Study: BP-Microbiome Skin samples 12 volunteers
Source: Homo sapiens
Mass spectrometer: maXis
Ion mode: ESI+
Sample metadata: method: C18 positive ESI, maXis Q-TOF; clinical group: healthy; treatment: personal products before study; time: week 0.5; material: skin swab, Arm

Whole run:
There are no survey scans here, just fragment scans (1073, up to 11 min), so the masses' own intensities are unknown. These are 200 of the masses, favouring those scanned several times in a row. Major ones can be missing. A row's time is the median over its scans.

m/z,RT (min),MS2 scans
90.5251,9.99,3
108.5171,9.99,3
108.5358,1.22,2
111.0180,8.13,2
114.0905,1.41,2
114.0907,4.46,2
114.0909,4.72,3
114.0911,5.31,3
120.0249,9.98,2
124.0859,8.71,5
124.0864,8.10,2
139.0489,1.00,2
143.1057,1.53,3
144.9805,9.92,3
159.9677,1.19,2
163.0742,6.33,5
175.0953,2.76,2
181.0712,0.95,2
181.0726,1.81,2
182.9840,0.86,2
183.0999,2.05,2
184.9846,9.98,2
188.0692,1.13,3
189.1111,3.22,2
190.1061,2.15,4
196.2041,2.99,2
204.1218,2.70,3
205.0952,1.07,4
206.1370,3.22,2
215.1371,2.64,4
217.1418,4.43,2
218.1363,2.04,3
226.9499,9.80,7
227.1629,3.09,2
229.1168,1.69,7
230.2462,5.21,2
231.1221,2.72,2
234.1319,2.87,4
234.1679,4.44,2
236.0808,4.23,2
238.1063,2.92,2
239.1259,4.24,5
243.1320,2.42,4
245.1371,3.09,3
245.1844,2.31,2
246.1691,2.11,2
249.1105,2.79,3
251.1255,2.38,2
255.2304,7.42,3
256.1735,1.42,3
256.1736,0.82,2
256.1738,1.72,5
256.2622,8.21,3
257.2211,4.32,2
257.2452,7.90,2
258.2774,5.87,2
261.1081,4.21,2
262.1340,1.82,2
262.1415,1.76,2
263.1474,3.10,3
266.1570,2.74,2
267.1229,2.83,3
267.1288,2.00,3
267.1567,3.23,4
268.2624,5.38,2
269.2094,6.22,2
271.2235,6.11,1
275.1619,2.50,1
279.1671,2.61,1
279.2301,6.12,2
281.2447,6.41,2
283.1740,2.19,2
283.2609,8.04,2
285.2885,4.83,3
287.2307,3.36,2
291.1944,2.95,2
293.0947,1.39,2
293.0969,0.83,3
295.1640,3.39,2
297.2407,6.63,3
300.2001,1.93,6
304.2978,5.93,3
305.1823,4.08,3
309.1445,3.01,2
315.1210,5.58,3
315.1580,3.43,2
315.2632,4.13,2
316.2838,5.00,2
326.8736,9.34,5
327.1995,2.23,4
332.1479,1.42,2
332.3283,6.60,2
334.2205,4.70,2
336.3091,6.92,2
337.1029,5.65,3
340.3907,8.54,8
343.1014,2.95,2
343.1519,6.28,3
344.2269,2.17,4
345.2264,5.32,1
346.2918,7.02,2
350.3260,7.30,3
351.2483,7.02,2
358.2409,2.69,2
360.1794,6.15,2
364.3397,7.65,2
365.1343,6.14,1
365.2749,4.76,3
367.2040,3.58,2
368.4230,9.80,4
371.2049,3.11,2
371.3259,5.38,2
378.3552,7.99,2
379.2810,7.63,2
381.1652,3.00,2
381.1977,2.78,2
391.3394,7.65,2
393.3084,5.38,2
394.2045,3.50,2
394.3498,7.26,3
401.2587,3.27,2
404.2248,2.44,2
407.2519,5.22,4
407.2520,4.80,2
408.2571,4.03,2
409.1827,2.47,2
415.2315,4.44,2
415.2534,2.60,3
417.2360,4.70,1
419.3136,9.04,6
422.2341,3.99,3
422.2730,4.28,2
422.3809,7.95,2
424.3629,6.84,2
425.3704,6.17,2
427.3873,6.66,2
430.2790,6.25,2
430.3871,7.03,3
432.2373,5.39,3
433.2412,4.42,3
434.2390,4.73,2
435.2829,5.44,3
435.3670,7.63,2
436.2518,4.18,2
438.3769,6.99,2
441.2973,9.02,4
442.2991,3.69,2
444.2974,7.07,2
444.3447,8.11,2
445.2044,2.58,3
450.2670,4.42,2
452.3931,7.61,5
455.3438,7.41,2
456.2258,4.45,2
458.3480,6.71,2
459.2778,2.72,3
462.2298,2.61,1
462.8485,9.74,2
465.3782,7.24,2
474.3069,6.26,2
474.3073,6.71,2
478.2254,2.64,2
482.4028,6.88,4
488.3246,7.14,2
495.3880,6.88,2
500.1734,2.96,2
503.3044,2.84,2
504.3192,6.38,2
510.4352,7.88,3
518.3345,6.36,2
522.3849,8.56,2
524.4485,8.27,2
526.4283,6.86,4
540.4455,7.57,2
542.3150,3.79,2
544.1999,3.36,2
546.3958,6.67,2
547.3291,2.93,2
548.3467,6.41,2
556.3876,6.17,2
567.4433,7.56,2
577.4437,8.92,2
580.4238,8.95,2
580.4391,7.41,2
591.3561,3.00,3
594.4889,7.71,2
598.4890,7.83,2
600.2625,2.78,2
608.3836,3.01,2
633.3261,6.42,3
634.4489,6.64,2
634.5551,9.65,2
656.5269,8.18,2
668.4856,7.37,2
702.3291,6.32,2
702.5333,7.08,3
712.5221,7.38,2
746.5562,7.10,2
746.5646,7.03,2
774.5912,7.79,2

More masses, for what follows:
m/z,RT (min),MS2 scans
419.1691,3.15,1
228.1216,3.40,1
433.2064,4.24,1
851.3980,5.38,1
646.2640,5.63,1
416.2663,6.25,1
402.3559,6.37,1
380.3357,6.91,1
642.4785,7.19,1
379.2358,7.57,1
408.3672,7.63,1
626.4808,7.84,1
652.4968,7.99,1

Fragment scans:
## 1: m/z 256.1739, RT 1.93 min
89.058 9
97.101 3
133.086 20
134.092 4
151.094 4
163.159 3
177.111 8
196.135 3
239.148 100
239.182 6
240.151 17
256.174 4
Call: [M+NH4]+ of C10H22O6, probably pentaethylene glycol, OCCOCCOCCOCCOCCO.
Peaks: 89.058 = C4H9O2+ (piece *CCOCCO) | 133.086 = C6H13O3+ (piece *CCOCCOCCO) | 177.111 = C8H17O4+ (piece *CCOCCOCCOCCO) | 239.148 = C10H23O6+ | 256.174 = C10H26NO6+ precursor
Ranked candidates for C10H22O6 [M+NH4]+: 88% pentaethylene glycol, OCCOCCOCCOCCOCCO | 12% something else

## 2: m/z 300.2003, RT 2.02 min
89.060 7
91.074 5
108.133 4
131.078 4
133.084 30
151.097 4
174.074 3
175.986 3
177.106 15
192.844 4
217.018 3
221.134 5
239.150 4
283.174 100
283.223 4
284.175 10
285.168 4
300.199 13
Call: [M+NH4]+ of C12H26O7, probably Hexaethylene glycol, OCCOCCOCCOCCOCCOCCO.
Peaks: 89.060 = C4H9O2+ (piece *CCOCCO) | 91.074 = C4H11O2+ (piece *CCOCCO) | 239.150 = C10H23O6+ (piece *OCCOCCOCCOCCOCCO) | 283.174 = C12H27O7+ | 300.199 = C12H30NO7+ precursor
Ranked candidates for C12H26O7 [M+NH4]+: 89% Hexaethylene glycol, OCCOCCOCCOCCOCCOCCO | 11% something else

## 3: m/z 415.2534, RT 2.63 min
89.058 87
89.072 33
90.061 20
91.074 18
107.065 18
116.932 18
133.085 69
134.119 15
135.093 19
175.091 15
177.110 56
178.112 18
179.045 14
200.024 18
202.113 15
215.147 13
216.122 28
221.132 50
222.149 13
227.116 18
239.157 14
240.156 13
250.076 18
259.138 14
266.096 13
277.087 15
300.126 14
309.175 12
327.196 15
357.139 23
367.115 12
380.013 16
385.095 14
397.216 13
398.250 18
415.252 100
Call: [M+H]+ of C18H38O10, probably Nonaethylene glycol, OCCOCCOCCOCCOCCOCCOCCOCCOCCO. Much of the strong signal is not assigned to this ion.

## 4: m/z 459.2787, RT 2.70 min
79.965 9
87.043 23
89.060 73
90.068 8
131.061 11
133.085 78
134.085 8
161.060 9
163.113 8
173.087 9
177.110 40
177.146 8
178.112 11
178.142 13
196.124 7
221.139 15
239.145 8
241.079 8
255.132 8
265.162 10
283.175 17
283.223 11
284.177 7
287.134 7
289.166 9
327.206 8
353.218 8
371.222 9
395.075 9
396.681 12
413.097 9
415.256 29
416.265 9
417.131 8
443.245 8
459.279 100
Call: [M+H]+ of C20H42O11, probably decaethylene glycol, OCCOCCOCCOCCOCCOCCOCCOCCOCCOCCO. Likely class: Organooxygen compounds.
Peaks: 87.043 = C4H7O2+ | 89.060 = C4H9O2+ (piece *CCOCCO) | 133.085 = C6H13O3+ (piece *CCOCCOCCO) | 161.060 = C10H9O2+ | 163.113 = C11H15O+ | 221.139 = C10H21O5+ (piece *CCOCCOCCOCCOCCO) | 239.145 = C17H19O+ | 283.175 = C12H27O7+ (piece *OCCOCCOCCOCCOCCOCCO) | 287.134 = C10H23O9+ | 353.218 = C16H33O8+ (piece *CCOCCOCCOCCOCCOCCOCCOCCO) | 415.256 = C18H39O10+ | 443.245 = C19H39O11+ | 459.279 = C20H43O11+ precursor
Ranked candidates for C20H42O11 [M+H]+: 83% decaethylene glycol, OCCOCCOCCOCCOCCOCCOCCOCCOCCOCCO | 17% something else

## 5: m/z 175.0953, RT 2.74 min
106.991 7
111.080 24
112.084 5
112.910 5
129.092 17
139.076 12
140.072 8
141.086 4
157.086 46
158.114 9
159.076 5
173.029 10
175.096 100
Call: Tentatively Suberic acid, O=C(O)CCCCCCC(=O)O (C8H14O4, [M+H]+). A better scan would help confirm this.
Peaks: 111.080 = C7H11O+ | 129.092 = C7H13O2+ | 139.076 = C8H11O2+ | 157.086 = C8H13O3+ | 175.096 = C8H15O4+ precursor
Ranked candidates for C8H14O4 [M+H]+: 56% Suberic acid, O=C(O)CCCCCCC(=O)O | 44% something else

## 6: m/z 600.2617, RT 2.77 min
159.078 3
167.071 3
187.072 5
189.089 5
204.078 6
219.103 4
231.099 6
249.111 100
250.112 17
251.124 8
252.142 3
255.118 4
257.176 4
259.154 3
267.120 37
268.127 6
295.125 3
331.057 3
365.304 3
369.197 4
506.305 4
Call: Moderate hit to Lyoniresinol 9'-glucoside, COc1cc(C2c3c(cc(OC)c(O)c3OC)CC(CO)C2COC2OC(CO)C(O)C(O)C2O)cc(OC)c1O; C28H38O13 as [M+NH4]+. The formula is firmer than the structure. Ambiguous: COc1cc(C2c3cc(OC)c(OC4OC(CO)C(O)C(O)C4O)c(OC)c3CC(CO)C2CO)cc(OC)c1O fits too.
Peaks: 167.071 = C9H11O3+ | 219.103 = C13H15O3+ | 249.111 = C14H17O4+ | 267.120 = C14H19O5+

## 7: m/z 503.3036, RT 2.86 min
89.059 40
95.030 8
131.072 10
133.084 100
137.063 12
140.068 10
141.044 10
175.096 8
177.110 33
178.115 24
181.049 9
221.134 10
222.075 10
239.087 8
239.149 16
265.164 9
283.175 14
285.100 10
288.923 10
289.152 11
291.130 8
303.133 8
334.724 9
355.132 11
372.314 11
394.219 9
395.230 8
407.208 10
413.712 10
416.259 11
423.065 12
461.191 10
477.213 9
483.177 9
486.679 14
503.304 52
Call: [M+H]+ of C22H46O12, probably undecaethylene glycol, OCCOCCOCCOCCOCCOCCOCCOCCOCCOCCOCCO.
Peaks: 89.059 = C4H9O2+ (piece *CCOCCO) | 133.084 = C6H13O3+ (piece *CCOCCOCCO) | 175.096 = C8H15O4+ | 177.110 = C8H17O4+ (piece *CCOCCOCCOCCO) | 181.049 = C9H9O4+ | 239.149 = C10H23O6+ (piece *OCCOCCOCCOCCOCCO) | 265.164 = C12H25O6+ (piece *CCOCCOCCOCCOCCOCCO) | 283.175 = C12H27O7+ (piece *OCCOCCOCCOCCOCCOCCO) | 503.304 = C22H47O12+ precursor
Ranked candidates for C22H46O12 [M+H]+: 83% undecaethylene glycol, OCCOCCOCCOCCOCCOCCOCCOCCOCCOCCOCCO | 17% something else

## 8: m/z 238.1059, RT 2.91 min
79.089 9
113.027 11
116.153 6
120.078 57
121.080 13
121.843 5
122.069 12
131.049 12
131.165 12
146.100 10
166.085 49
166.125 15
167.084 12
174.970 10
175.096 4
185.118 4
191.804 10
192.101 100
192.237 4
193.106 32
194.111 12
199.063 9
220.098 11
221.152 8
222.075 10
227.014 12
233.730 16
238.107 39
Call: [M+H]+ of C12H15NO4; a weak lead is N-lactoyl-phenylalanine, CC(O)C(=O)NC(Cc1ccccc1)C(=O)O or something close to it. A better scan would help confirm this.
Peaks: 131.049 = C9H7O+ | 166.085 = C9H12NO2+ | 192.101 = C11H14NO2+ | 220.098 = C12H14NO3+ | 222.075 = C11H12NO4+ | 238.107 = C12H16NO4+ precursor
Ranked candidates for C12H15NO4 [M+H]+: 28% N-lactoyl-phenylalanine, CC(O)C(=O)NC(Cc1ccccc1)C(=O)O | 3% 2-[(2-methoxyacetyl)amino]-3-phenylpropanoic acid, COCC(=O)NC(Cc1ccccc1)C(=O)O | 69% something else

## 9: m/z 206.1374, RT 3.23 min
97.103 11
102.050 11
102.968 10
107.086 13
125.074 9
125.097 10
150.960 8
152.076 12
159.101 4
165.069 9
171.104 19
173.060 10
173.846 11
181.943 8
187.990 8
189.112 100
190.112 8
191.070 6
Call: [M+NH4]+ of C9H16O4, probably Azelaic acid, O=C(O)CCCCCCCC(=O)O. Likely class: Fatty Acyls. A better scan would help confirm this.
Peaks: 107.086 = C8H11+ | 125.097 = C8H13O+ | 189.112 = C9H17O4+
Ranked candidates for C9H16O4 [M+NH4]+: 82% Azelaic acid, O=C(O)CCCCCCCC(=O)O | 18% something else

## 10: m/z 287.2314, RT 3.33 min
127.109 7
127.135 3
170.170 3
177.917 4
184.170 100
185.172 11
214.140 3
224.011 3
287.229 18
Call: [M+H]+ of C15H30N2O3, probably carboxymethyl-dimethyl-[3-(octanoylamino)propyl]azanium, CCCCCCCC(=O)NCCC[N+](C)(C)CC(=O)[O-]. A better scan would help confirm this.
Peaks: 184.170 = C11H22NO+ (piece *CCCNC(=O)CCCCCCC)
Ranked candidates for C15H30N2O3 [M+H]+: 72% carboxymethyl-dimethyl-[3-(octanoylamino)propyl]azanium, CCCCCCCC(=O)NCCC[N+](C)(C)CC(=O)[O-] | 28% something else

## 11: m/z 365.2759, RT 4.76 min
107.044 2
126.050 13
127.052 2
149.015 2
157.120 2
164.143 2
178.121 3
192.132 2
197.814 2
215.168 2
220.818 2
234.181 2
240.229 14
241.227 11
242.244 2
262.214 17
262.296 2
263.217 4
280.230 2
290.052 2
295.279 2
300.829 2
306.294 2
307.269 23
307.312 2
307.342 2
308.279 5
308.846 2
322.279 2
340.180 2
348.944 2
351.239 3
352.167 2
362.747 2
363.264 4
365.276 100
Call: [M+Na]+ of C19H38N2O3: Lauramidopropyl betaine, CCCCCCCCCCCC(=O)NCCC[N+](C)(C)CC(=O)[O-], or an isomer much like it.
Peaks: 107.044 = C2H7N2O3+ | 164.143 = C11H18N+ | 234.181 = C13H25NNaO+ | 241.227 = C14H29N2O+ | 307.269 = C17H36N2NaO+ | 365.276 = C19H38N2NaO3+ precursor

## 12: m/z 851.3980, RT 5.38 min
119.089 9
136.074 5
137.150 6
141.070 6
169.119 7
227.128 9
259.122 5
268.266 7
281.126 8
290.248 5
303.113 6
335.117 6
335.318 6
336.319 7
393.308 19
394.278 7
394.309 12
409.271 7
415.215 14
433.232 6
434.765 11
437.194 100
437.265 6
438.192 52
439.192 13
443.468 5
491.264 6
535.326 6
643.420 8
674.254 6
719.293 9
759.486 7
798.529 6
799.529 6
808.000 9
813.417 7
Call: [2M+Na]+ of C24H30O6; a weak lead is Dimethyldibenzylidene sorbitol, Cc1ccc(C2OC3COC(c4ccc(C)c(C)c4)OC3C(C(O)CO)O2)cc1C or something close to it. Another ion of the same compound would help confirm this.
Peaks: 141.070 = C11H9+ | 169.119 = C8H18NaO2+ | 227.128 = C12H19O4+ | 335.117 = C10H23O12+ | 433.232 = C26H34NaO4+

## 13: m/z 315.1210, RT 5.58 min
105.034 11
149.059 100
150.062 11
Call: [M+H]+ of C18H18O5, probably Diethylene glycol dibenzoate, O=C(OCCOCCOC(=O)c1ccccc1)c1ccccc1. A better scan would help confirm this.
Peaks: 105.034 = C7H5O+ benzoyl | 149.059 = C9H9O2+ (piece *CCOC(=O)c1ccccc1)
Ranked candidates for C18H18O5 [M+H]+: 87% Diethylene glycol dibenzoate, O=C(OCCOCCOC(=O)c1ccccc1)c1ccccc1 | 13% something else

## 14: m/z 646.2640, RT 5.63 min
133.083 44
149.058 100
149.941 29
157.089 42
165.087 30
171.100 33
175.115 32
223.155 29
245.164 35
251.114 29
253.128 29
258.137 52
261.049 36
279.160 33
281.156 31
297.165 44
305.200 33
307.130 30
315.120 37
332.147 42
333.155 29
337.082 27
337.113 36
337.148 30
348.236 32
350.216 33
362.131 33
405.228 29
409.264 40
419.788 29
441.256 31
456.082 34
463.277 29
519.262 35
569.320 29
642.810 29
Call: Elutes with scan 13, and together they fit one molecule, C18H18O5, as [M+H]+ there and [2M+NH4]+ here. Tentatively Diethylene glycol dibenzoate, O=C(OCCOCCOC(=O)c1ccccc1)c1ccccc1 (C18H18O5, [2M+NH4]+). Another ion of the same compound would help confirm this.
Peaks: 149.058 = C9H9O2+ | 223.155 = C10H23O5+ | 253.128 = C10H21O7+ | 279.160 = C16H23O4+ | 297.165 = C23H21+ | 307.130 = C20H19O3+ | 315.120 = C18H19O5+ | 332.147 = C18H22NO5+ | 333.155 = C15H25O8+ | 337.113 = C13H21O10+ | 337.148 = C14H25O9+ | 405.228 = C23H33O6+ | 441.256 = C34H33+

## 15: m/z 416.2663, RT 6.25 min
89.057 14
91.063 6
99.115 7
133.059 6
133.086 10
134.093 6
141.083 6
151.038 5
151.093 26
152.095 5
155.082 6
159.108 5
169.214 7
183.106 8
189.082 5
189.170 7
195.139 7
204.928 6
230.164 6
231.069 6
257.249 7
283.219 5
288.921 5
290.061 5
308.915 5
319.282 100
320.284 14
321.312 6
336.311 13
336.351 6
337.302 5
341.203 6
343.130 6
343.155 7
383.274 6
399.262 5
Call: [M+NH4]+ of C18H38O7S; a weak lead is 2-[2-(2-dodecoxyethoxy)ethoxy]ethyl hydrogen sulfate, CCCCCCCCCCCCOCCOCCOCCOS(=O)(=O)O or something close to it. A better scan would help confirm this.
Peaks: 133.086 = C6H13O3+ | 151.038 = C8H7O3+ | 195.139 = C12H19O2+ | 257.249 = C16H33O2+ | 319.282 = C18H39O4+

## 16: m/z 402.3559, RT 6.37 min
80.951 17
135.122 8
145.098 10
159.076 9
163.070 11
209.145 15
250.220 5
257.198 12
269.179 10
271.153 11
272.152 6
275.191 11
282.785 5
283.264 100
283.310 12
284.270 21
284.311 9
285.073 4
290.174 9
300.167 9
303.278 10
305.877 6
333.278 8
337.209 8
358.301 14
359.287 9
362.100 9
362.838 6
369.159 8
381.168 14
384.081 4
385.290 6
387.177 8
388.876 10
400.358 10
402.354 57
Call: [M]+ of C23H48NO4; a weak lead is 2-hexadecanoyloxyethyl-bis(2-hydroxyethyl)-methylazanium, CCCCCCCCCCCCCCCC(=O)OCC[N+](C)(CCO)CCO or something close to it. A better scan would help confirm this.
Peaks: 283.264 = C18H35O2+ | 402.354 = C23H48NO4+ precursor

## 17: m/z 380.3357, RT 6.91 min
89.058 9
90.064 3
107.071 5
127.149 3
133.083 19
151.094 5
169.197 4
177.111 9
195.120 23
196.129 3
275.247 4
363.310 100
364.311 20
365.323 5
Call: [M+NH4]+ of C20H42O5; a weak lead is 3,6,9,12-Tetraoxatetracosan-1-ol, CCCCCCCCCCCCOCCOCCOCCOCCO or something close to it. A better scan would help confirm this.
Peaks: 107.071 = C4H11O3+ | 363.310 = C20H43O5+

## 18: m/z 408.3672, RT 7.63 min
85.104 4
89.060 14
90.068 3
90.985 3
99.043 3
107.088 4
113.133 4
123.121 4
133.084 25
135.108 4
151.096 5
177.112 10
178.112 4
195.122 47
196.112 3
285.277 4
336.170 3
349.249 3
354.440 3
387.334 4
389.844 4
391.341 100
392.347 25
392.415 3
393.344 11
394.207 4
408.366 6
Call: [M+NH4]+ of C22H46O5; a weak lead is 2-[2-[2-(2-tetradecoxyethoxy)ethoxy]ethoxy]ethanol, CCCCCCCCCCCCCCOCCOCCOCCOCCO or something close to it.
Peaks: 113.133 = C8H17+ | 151.096 = C6H15O4+ | 195.122 = C8H19O5+ | 391.341 = C22H47O5+ | 408.366 = C22H50NO5+ precursor

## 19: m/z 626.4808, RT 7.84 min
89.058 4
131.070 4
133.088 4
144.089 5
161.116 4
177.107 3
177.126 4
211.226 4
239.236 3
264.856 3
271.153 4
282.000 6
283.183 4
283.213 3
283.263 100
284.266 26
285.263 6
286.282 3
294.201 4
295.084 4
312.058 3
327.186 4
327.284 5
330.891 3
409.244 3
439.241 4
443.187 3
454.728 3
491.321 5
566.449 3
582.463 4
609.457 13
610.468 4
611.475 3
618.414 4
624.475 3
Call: [M+NH4]+ of C32H64O10; probably CCCCCCCCCCCCCCCC(=O)OCCOCCOCCOCCOCCOCCOCCOCCO or a near isomer. A better scan would help confirm this.
Peaks: 283.263 = C18H35O2+ | 609.457 = C32H65O10+

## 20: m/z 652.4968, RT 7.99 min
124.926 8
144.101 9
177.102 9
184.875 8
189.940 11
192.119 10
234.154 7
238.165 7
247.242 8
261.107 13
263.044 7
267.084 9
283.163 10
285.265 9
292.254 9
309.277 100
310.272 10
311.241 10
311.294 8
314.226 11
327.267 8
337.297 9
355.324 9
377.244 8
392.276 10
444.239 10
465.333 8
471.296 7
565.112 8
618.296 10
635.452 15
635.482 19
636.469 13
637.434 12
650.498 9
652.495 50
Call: [M+NH4]+ of C34H66O10; a weak lead is CCCCCCCCC=CCCCCCCCC(=O)OCCOCCOCCOCCOCCOCCOCCOCCO or something close to it. A better scan would help confirm this.
Peaks: 238.165 = C10H24NO5+ | 247.242 = C18H31+ | 309.277 = C20H37O2+ | 310.272 = C19H36NO2+ | 311.294 = C20H39O2+ | 327.267 = C23H35O+ | 636.469 = C33H66NO10+ | 652.495 = C34H70NO10+ precursor

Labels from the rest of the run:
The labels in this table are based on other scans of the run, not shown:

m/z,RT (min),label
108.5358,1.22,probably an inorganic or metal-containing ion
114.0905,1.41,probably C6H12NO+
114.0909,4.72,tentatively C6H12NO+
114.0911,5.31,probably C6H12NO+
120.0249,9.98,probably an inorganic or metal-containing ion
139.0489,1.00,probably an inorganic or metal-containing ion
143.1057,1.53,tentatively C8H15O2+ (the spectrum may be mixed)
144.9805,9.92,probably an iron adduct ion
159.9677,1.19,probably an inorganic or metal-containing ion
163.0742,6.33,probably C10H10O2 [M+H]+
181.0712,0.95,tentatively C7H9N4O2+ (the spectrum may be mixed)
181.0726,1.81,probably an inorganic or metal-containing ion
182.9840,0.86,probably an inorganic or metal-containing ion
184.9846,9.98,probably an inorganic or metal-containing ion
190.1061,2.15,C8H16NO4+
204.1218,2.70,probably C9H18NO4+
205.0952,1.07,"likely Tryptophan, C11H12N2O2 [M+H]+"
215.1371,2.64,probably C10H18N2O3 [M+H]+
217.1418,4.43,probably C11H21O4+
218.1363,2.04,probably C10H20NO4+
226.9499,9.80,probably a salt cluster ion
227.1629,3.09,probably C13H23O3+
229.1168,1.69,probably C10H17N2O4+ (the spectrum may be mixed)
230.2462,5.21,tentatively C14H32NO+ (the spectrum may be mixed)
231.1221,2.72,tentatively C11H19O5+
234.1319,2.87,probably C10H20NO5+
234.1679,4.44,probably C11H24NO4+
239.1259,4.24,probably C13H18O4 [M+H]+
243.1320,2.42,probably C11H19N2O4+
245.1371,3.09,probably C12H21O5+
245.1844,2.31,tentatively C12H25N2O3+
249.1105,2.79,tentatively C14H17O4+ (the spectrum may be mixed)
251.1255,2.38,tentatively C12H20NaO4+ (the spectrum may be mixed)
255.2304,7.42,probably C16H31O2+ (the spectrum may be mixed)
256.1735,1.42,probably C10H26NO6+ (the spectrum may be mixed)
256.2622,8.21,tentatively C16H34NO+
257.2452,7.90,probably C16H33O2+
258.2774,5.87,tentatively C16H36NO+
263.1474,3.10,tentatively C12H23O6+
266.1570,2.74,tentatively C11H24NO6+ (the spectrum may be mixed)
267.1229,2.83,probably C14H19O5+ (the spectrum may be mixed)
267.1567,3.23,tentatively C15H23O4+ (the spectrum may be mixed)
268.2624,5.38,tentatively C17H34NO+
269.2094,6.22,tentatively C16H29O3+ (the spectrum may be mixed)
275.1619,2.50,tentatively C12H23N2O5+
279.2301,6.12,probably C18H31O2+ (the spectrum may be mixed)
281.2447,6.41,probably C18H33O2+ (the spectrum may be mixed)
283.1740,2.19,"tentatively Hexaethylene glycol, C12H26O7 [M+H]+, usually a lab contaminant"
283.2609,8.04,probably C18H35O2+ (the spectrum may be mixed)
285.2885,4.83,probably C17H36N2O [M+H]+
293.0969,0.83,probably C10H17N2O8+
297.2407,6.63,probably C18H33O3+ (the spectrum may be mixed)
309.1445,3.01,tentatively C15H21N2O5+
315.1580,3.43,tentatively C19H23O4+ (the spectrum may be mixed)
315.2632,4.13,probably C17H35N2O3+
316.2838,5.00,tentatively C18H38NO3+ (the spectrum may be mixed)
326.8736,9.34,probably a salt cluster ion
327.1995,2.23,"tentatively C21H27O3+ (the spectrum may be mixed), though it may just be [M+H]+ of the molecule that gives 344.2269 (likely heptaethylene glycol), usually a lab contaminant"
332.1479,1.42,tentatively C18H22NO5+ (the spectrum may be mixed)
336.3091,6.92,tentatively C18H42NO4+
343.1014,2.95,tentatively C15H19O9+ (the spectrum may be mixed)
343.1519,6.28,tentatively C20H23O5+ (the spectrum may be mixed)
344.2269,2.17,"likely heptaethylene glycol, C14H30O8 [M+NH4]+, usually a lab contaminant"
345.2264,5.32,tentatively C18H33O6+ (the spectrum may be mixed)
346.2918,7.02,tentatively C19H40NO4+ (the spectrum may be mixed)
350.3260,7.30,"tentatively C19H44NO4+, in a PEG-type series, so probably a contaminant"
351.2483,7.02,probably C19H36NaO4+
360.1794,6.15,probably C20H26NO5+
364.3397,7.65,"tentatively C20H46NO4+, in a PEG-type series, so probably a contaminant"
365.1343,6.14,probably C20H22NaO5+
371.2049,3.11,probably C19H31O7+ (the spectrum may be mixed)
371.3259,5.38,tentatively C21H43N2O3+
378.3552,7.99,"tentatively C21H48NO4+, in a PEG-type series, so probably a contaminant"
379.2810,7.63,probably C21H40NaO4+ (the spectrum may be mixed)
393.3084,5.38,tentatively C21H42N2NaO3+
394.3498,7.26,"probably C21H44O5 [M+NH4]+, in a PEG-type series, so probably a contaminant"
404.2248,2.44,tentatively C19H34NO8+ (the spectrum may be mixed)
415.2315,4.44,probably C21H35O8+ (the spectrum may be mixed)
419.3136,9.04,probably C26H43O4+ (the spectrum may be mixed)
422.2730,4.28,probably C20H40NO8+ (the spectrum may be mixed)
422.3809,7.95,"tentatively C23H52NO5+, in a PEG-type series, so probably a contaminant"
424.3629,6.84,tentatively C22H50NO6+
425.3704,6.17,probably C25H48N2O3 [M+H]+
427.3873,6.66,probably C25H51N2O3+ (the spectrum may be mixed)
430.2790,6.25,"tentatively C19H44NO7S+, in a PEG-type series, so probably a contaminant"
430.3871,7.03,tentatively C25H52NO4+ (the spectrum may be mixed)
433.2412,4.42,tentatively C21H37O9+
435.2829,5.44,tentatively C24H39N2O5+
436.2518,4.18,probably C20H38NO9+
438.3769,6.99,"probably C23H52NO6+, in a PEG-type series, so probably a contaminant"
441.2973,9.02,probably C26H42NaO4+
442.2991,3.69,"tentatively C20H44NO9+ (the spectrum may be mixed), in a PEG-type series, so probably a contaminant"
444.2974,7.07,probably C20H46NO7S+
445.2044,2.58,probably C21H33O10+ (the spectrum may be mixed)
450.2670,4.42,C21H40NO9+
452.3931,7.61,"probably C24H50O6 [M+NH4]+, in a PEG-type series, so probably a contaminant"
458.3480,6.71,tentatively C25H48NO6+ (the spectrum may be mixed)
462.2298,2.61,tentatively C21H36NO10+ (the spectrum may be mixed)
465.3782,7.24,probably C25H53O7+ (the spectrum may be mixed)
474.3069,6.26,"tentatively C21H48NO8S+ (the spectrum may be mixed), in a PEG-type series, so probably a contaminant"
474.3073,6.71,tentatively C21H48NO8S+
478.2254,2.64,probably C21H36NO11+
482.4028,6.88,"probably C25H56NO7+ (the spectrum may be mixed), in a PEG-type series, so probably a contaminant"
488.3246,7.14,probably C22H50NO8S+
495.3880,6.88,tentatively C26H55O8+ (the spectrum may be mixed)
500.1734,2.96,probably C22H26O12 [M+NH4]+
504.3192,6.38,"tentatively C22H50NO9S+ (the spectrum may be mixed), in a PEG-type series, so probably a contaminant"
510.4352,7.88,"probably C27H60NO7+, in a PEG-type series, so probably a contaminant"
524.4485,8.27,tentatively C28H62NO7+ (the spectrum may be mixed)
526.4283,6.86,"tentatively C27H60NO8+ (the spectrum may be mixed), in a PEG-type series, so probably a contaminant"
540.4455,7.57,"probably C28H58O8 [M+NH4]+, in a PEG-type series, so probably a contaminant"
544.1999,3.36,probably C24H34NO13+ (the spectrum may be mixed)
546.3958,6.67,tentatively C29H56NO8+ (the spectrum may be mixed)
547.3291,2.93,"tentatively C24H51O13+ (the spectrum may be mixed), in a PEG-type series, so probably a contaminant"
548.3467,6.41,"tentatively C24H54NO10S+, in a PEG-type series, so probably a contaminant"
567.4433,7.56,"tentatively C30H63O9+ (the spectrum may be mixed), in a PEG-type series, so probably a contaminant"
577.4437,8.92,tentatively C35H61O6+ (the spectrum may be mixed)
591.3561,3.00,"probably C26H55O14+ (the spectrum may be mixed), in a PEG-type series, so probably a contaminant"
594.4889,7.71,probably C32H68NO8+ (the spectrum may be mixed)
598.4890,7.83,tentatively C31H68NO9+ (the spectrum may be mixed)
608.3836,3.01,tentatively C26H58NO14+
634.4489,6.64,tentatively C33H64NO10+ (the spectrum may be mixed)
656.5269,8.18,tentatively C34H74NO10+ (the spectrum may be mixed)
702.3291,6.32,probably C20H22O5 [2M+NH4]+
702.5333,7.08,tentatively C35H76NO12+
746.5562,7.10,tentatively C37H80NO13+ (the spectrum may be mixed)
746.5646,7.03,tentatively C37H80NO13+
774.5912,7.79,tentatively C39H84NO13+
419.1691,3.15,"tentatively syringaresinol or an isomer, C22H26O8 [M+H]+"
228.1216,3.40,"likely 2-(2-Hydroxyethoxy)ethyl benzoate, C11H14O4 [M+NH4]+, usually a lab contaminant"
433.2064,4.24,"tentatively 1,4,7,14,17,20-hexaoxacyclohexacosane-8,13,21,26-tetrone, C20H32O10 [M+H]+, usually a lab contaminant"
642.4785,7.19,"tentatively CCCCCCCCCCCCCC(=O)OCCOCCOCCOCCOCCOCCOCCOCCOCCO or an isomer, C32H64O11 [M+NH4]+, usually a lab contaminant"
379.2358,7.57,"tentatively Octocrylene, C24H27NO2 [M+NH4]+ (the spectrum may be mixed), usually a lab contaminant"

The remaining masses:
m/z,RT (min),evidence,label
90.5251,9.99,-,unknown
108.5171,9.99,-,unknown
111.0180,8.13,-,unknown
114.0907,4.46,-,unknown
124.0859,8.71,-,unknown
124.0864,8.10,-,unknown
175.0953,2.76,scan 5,"tentatively Suberic acid, C8H14O4 [M+H]+"
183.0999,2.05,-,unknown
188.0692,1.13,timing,probably [M+H-NH3]+ of the molecule that gives 205.0952 (likely Tryptophan)
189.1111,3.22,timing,probably [M+H]+ of the molecule that gives 206.1370 (likely Azelaic acid)
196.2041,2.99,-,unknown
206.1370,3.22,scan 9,"likely Azelaic acid, C9H16O4 [M+NH4]+"
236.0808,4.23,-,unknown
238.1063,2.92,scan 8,"tentatively N-lactoyl-phenylalanine or an isomer, C12H15NO4 [M+H]+"
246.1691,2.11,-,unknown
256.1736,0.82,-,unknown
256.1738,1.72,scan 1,"likely pentaethylene glycol, C10H22O6 [M+NH4]+, usually a lab contaminant"
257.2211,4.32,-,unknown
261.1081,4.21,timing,probably [M+Na]+ of the molecule that gives 239.1259 (C13H18O4)
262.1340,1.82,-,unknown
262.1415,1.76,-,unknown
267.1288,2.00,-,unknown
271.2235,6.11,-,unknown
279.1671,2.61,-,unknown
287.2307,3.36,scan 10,"likely carboxymethyl-dimethyl-[3-(octanoylamino)propyl]azanium, C15H30N2O3 [M+H]+, usually a lab contaminant"
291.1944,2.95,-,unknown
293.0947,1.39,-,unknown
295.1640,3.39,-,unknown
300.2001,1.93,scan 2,"likely Hexaethylene glycol, C12H26O7 [M+NH4]+, usually a lab contaminant"
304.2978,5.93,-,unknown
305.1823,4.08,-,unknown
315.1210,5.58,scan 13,"likely Diethylene glycol dibenzoate, C18H18O5 [M+H]+, usually a lab contaminant"
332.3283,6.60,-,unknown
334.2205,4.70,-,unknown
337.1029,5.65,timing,"probably [M+Na]+ of the molecule that gives 315.1210 (likely Diethylene glycol dibenzoate), usually a lab contaminant"
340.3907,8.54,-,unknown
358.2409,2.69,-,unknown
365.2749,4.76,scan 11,"Lauramidopropyl betaine or an isomer, C19H38N2O3 [M+Na]+, usually a lab contaminant"
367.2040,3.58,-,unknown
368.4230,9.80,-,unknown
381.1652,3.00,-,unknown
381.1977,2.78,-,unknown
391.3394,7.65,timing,"probably [M+H]+ of the molecule that gives 408.3672 (C22H46O5), usually a lab contaminant"
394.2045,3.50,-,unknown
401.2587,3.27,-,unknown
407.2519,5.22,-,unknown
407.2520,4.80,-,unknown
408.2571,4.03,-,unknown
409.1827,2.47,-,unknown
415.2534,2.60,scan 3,"likely Nonaethylene glycol, C18H38O10 [M+H]+ (the spectrum may be mixed), usually a lab contaminant"
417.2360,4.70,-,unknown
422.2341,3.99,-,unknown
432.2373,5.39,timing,probably [M+NH4]+ of the molecule that gives 851.3980 (tentatively Dimethyldibenzylidene sorbitol or an isomer)
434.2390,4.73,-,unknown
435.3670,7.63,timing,"probably [M+H]+ of the molecule that gives 452.3931 (C24H50O6), in a PEG-type series, so probably a contaminant"
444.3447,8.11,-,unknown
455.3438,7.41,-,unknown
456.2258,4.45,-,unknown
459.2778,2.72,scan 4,"likely decaethylene glycol, C20H42O11 [M+H]+, usually a lab contaminant"
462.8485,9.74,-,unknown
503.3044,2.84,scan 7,"likely undecaethylene glycol, C22H46O12 [M+H]+, usually a lab contaminant"
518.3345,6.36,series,"likely a PEG-type polymer or detergent, in a series with steps of C2H4O"
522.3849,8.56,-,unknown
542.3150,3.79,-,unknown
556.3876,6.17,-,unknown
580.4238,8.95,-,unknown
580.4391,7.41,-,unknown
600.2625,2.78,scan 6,"tentatively Lyoniresinol 9'-glucoside or an isomer, C28H38O13 [M+NH4]+"
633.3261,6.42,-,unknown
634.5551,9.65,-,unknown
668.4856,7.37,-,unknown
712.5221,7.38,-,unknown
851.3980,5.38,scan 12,"tentatively Dimethyldibenzylidene sorbitol or an isomer, C24H30O6 [2M+Na]+"
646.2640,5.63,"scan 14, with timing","probably [2M+NH4]+ of the molecule that gives 315.1210 (likely Diethylene glycol dibenzoate), usually a lab contaminant"
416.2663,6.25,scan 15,"tentatively 2-[2-(2-dodecoxyethoxy)ethoxy]ethyl hydrogen sulfate or an isomer, C18H38O7S [M+NH4]+, usually a lab contaminant"
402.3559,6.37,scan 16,"tentatively 2-hexadecanoyloxyethyl-bis(2-hydroxyethyl)-methylazanium or an isomer, C23H48NO4 [M]+, usually a lab contaminant"
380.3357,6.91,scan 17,"tentatively 3,6,9,12-Tetraoxatetracosan-1-ol or an isomer, C20H42O5 [M+NH4]+, usually a lab contaminant"
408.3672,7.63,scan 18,"tentatively 2-[2-[2-(2-tetradecoxyethoxy)ethoxy]ethoxy]ethanol or an isomer, C22H46O5 [M+NH4]+, usually a lab contaminant"
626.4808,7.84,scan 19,"likely CCCCCCCCCCCCCCCC(=O)OCCOCCOCCOCCOCCOCCOCCOCCO or an isomer, C32H64O10 [M+NH4]+, usually a lab contaminant"
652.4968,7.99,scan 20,"tentatively CCCCCCCCC=CCCCCCCCC(=O)OCCOCCOCCOCCOCCOCCOCCOCCO or an isomer, C34H66O10 [M+NH4]+, usually a lab contaminant"

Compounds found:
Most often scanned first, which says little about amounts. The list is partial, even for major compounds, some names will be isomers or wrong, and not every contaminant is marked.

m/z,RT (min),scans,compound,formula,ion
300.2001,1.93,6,"likely Hexaethylene glycol, usually a lab contaminant",C12H26O7,[M+NH4]+
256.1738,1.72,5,"likely pentaethylene glycol, usually a lab contaminant",C10H22O6,[M+NH4]+
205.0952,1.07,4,likely Tryptophan,C11H12N2O2,[M+H]+
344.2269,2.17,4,"likely heptaethylene glycol, usually a lab contaminant",C14H30O8,[M+NH4]+
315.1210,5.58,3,"likely Diethylene glycol dibenzoate, usually a lab contaminant",C18H18O5,[M+H]+
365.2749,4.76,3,"Lauramidopropyl betaine or an isomer, usually a lab contaminant",C19H38N2O3,[M+Na]+
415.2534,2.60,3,"likely Nonaethylene glycol (the spectrum may be mixed), usually a lab contaminant",C18H38O10,[M+H]+
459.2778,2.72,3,"likely decaethylene glycol, usually a lab contaminant",C20H42O11,[M+H]+
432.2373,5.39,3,tentatively Dimethyldibenzylidene sorbitol or an isomer,C24H30O6,probably [M+NH4]+
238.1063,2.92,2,tentatively N-lactoyl-phenylalanine or an isomer,C12H15NO4,[M+H]+
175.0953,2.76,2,tentatively Suberic acid,C8H14O4,[M+H]+
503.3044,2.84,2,"likely undecaethylene glycol, usually a lab contaminant",C22H46O12,[M+H]+
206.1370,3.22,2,likely Azelaic acid,C9H16O4,[M+NH4]+
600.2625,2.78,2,tentatively Lyoniresinol 9'-glucoside or an isomer,C28H38O13,[M+NH4]+
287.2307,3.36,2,"likely carboxymethyl-dimethyl-[3-(octanoylamino)propyl]azanium, usually a lab contaminant",C15H30N2O3,[M+H]+
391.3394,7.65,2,"tentatively 2-[2-[2-(2-tetradecoxyethoxy)ethoxy]ethoxy]ethanol or an isomer, usually a lab contaminant",C22H46O5,probably [M+H]+
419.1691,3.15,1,tentatively syringaresinol or an isomer,C22H26O8,[M+H]+
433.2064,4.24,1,"tentatively 1,4,7,14,17,20-hexaoxacyclohexacosane-8,13,21,26-tetrone, usually a lab contaminant",C20H32O10,[M+H]+
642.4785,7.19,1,"tentatively CCCCCCCCCCCCCC(=O)OCCOCCOCCOCCOCCOCCOCCOCCOCCO or an isomer, usually a lab contaminant",C32H64O11,[M+NH4]+
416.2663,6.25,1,"tentatively 2-[2-(2-dodecoxyethoxy)ethoxy]ethyl hydrogen sulfate or an isomer, usually a lab contaminant",C18H38O7S,[M+NH4]+
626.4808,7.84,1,"likely CCCCCCCCCCCCCCCC(=O)OCCOCCOCCOCCOCCOCCOCCOCCO or an isomer, usually a lab contaminant",C32H64O10,[M+NH4]+
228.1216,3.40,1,"likely 2-(2-Hydroxyethoxy)ethyl benzoate, usually a lab contaminant",C11H14O4,[M+NH4]+
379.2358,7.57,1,"tentatively Octocrylene (the spectrum may be mixed), usually a lab contaminant",C24H27NO2,[M+NH4]+
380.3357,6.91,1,"tentatively 3,6,9,12-Tetraoxatetracosan-1-ol or an isomer, usually a lab contaminant",C20H42O5,[M+NH4]+
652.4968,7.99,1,"tentatively CCCCCCCCC=CCCCCCCCC(=O)OCCOCCOCCOCCOCCOCCOCCOCCO or an isomer, usually a lab contaminant",C34H66O10,[M+NH4]+
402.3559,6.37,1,"tentatively 2-hexadecanoyloxyethyl-bis(2-hydroxyethyl)-methylazanium or an isomer, usually a lab contaminant",C23H48NO4,[M]+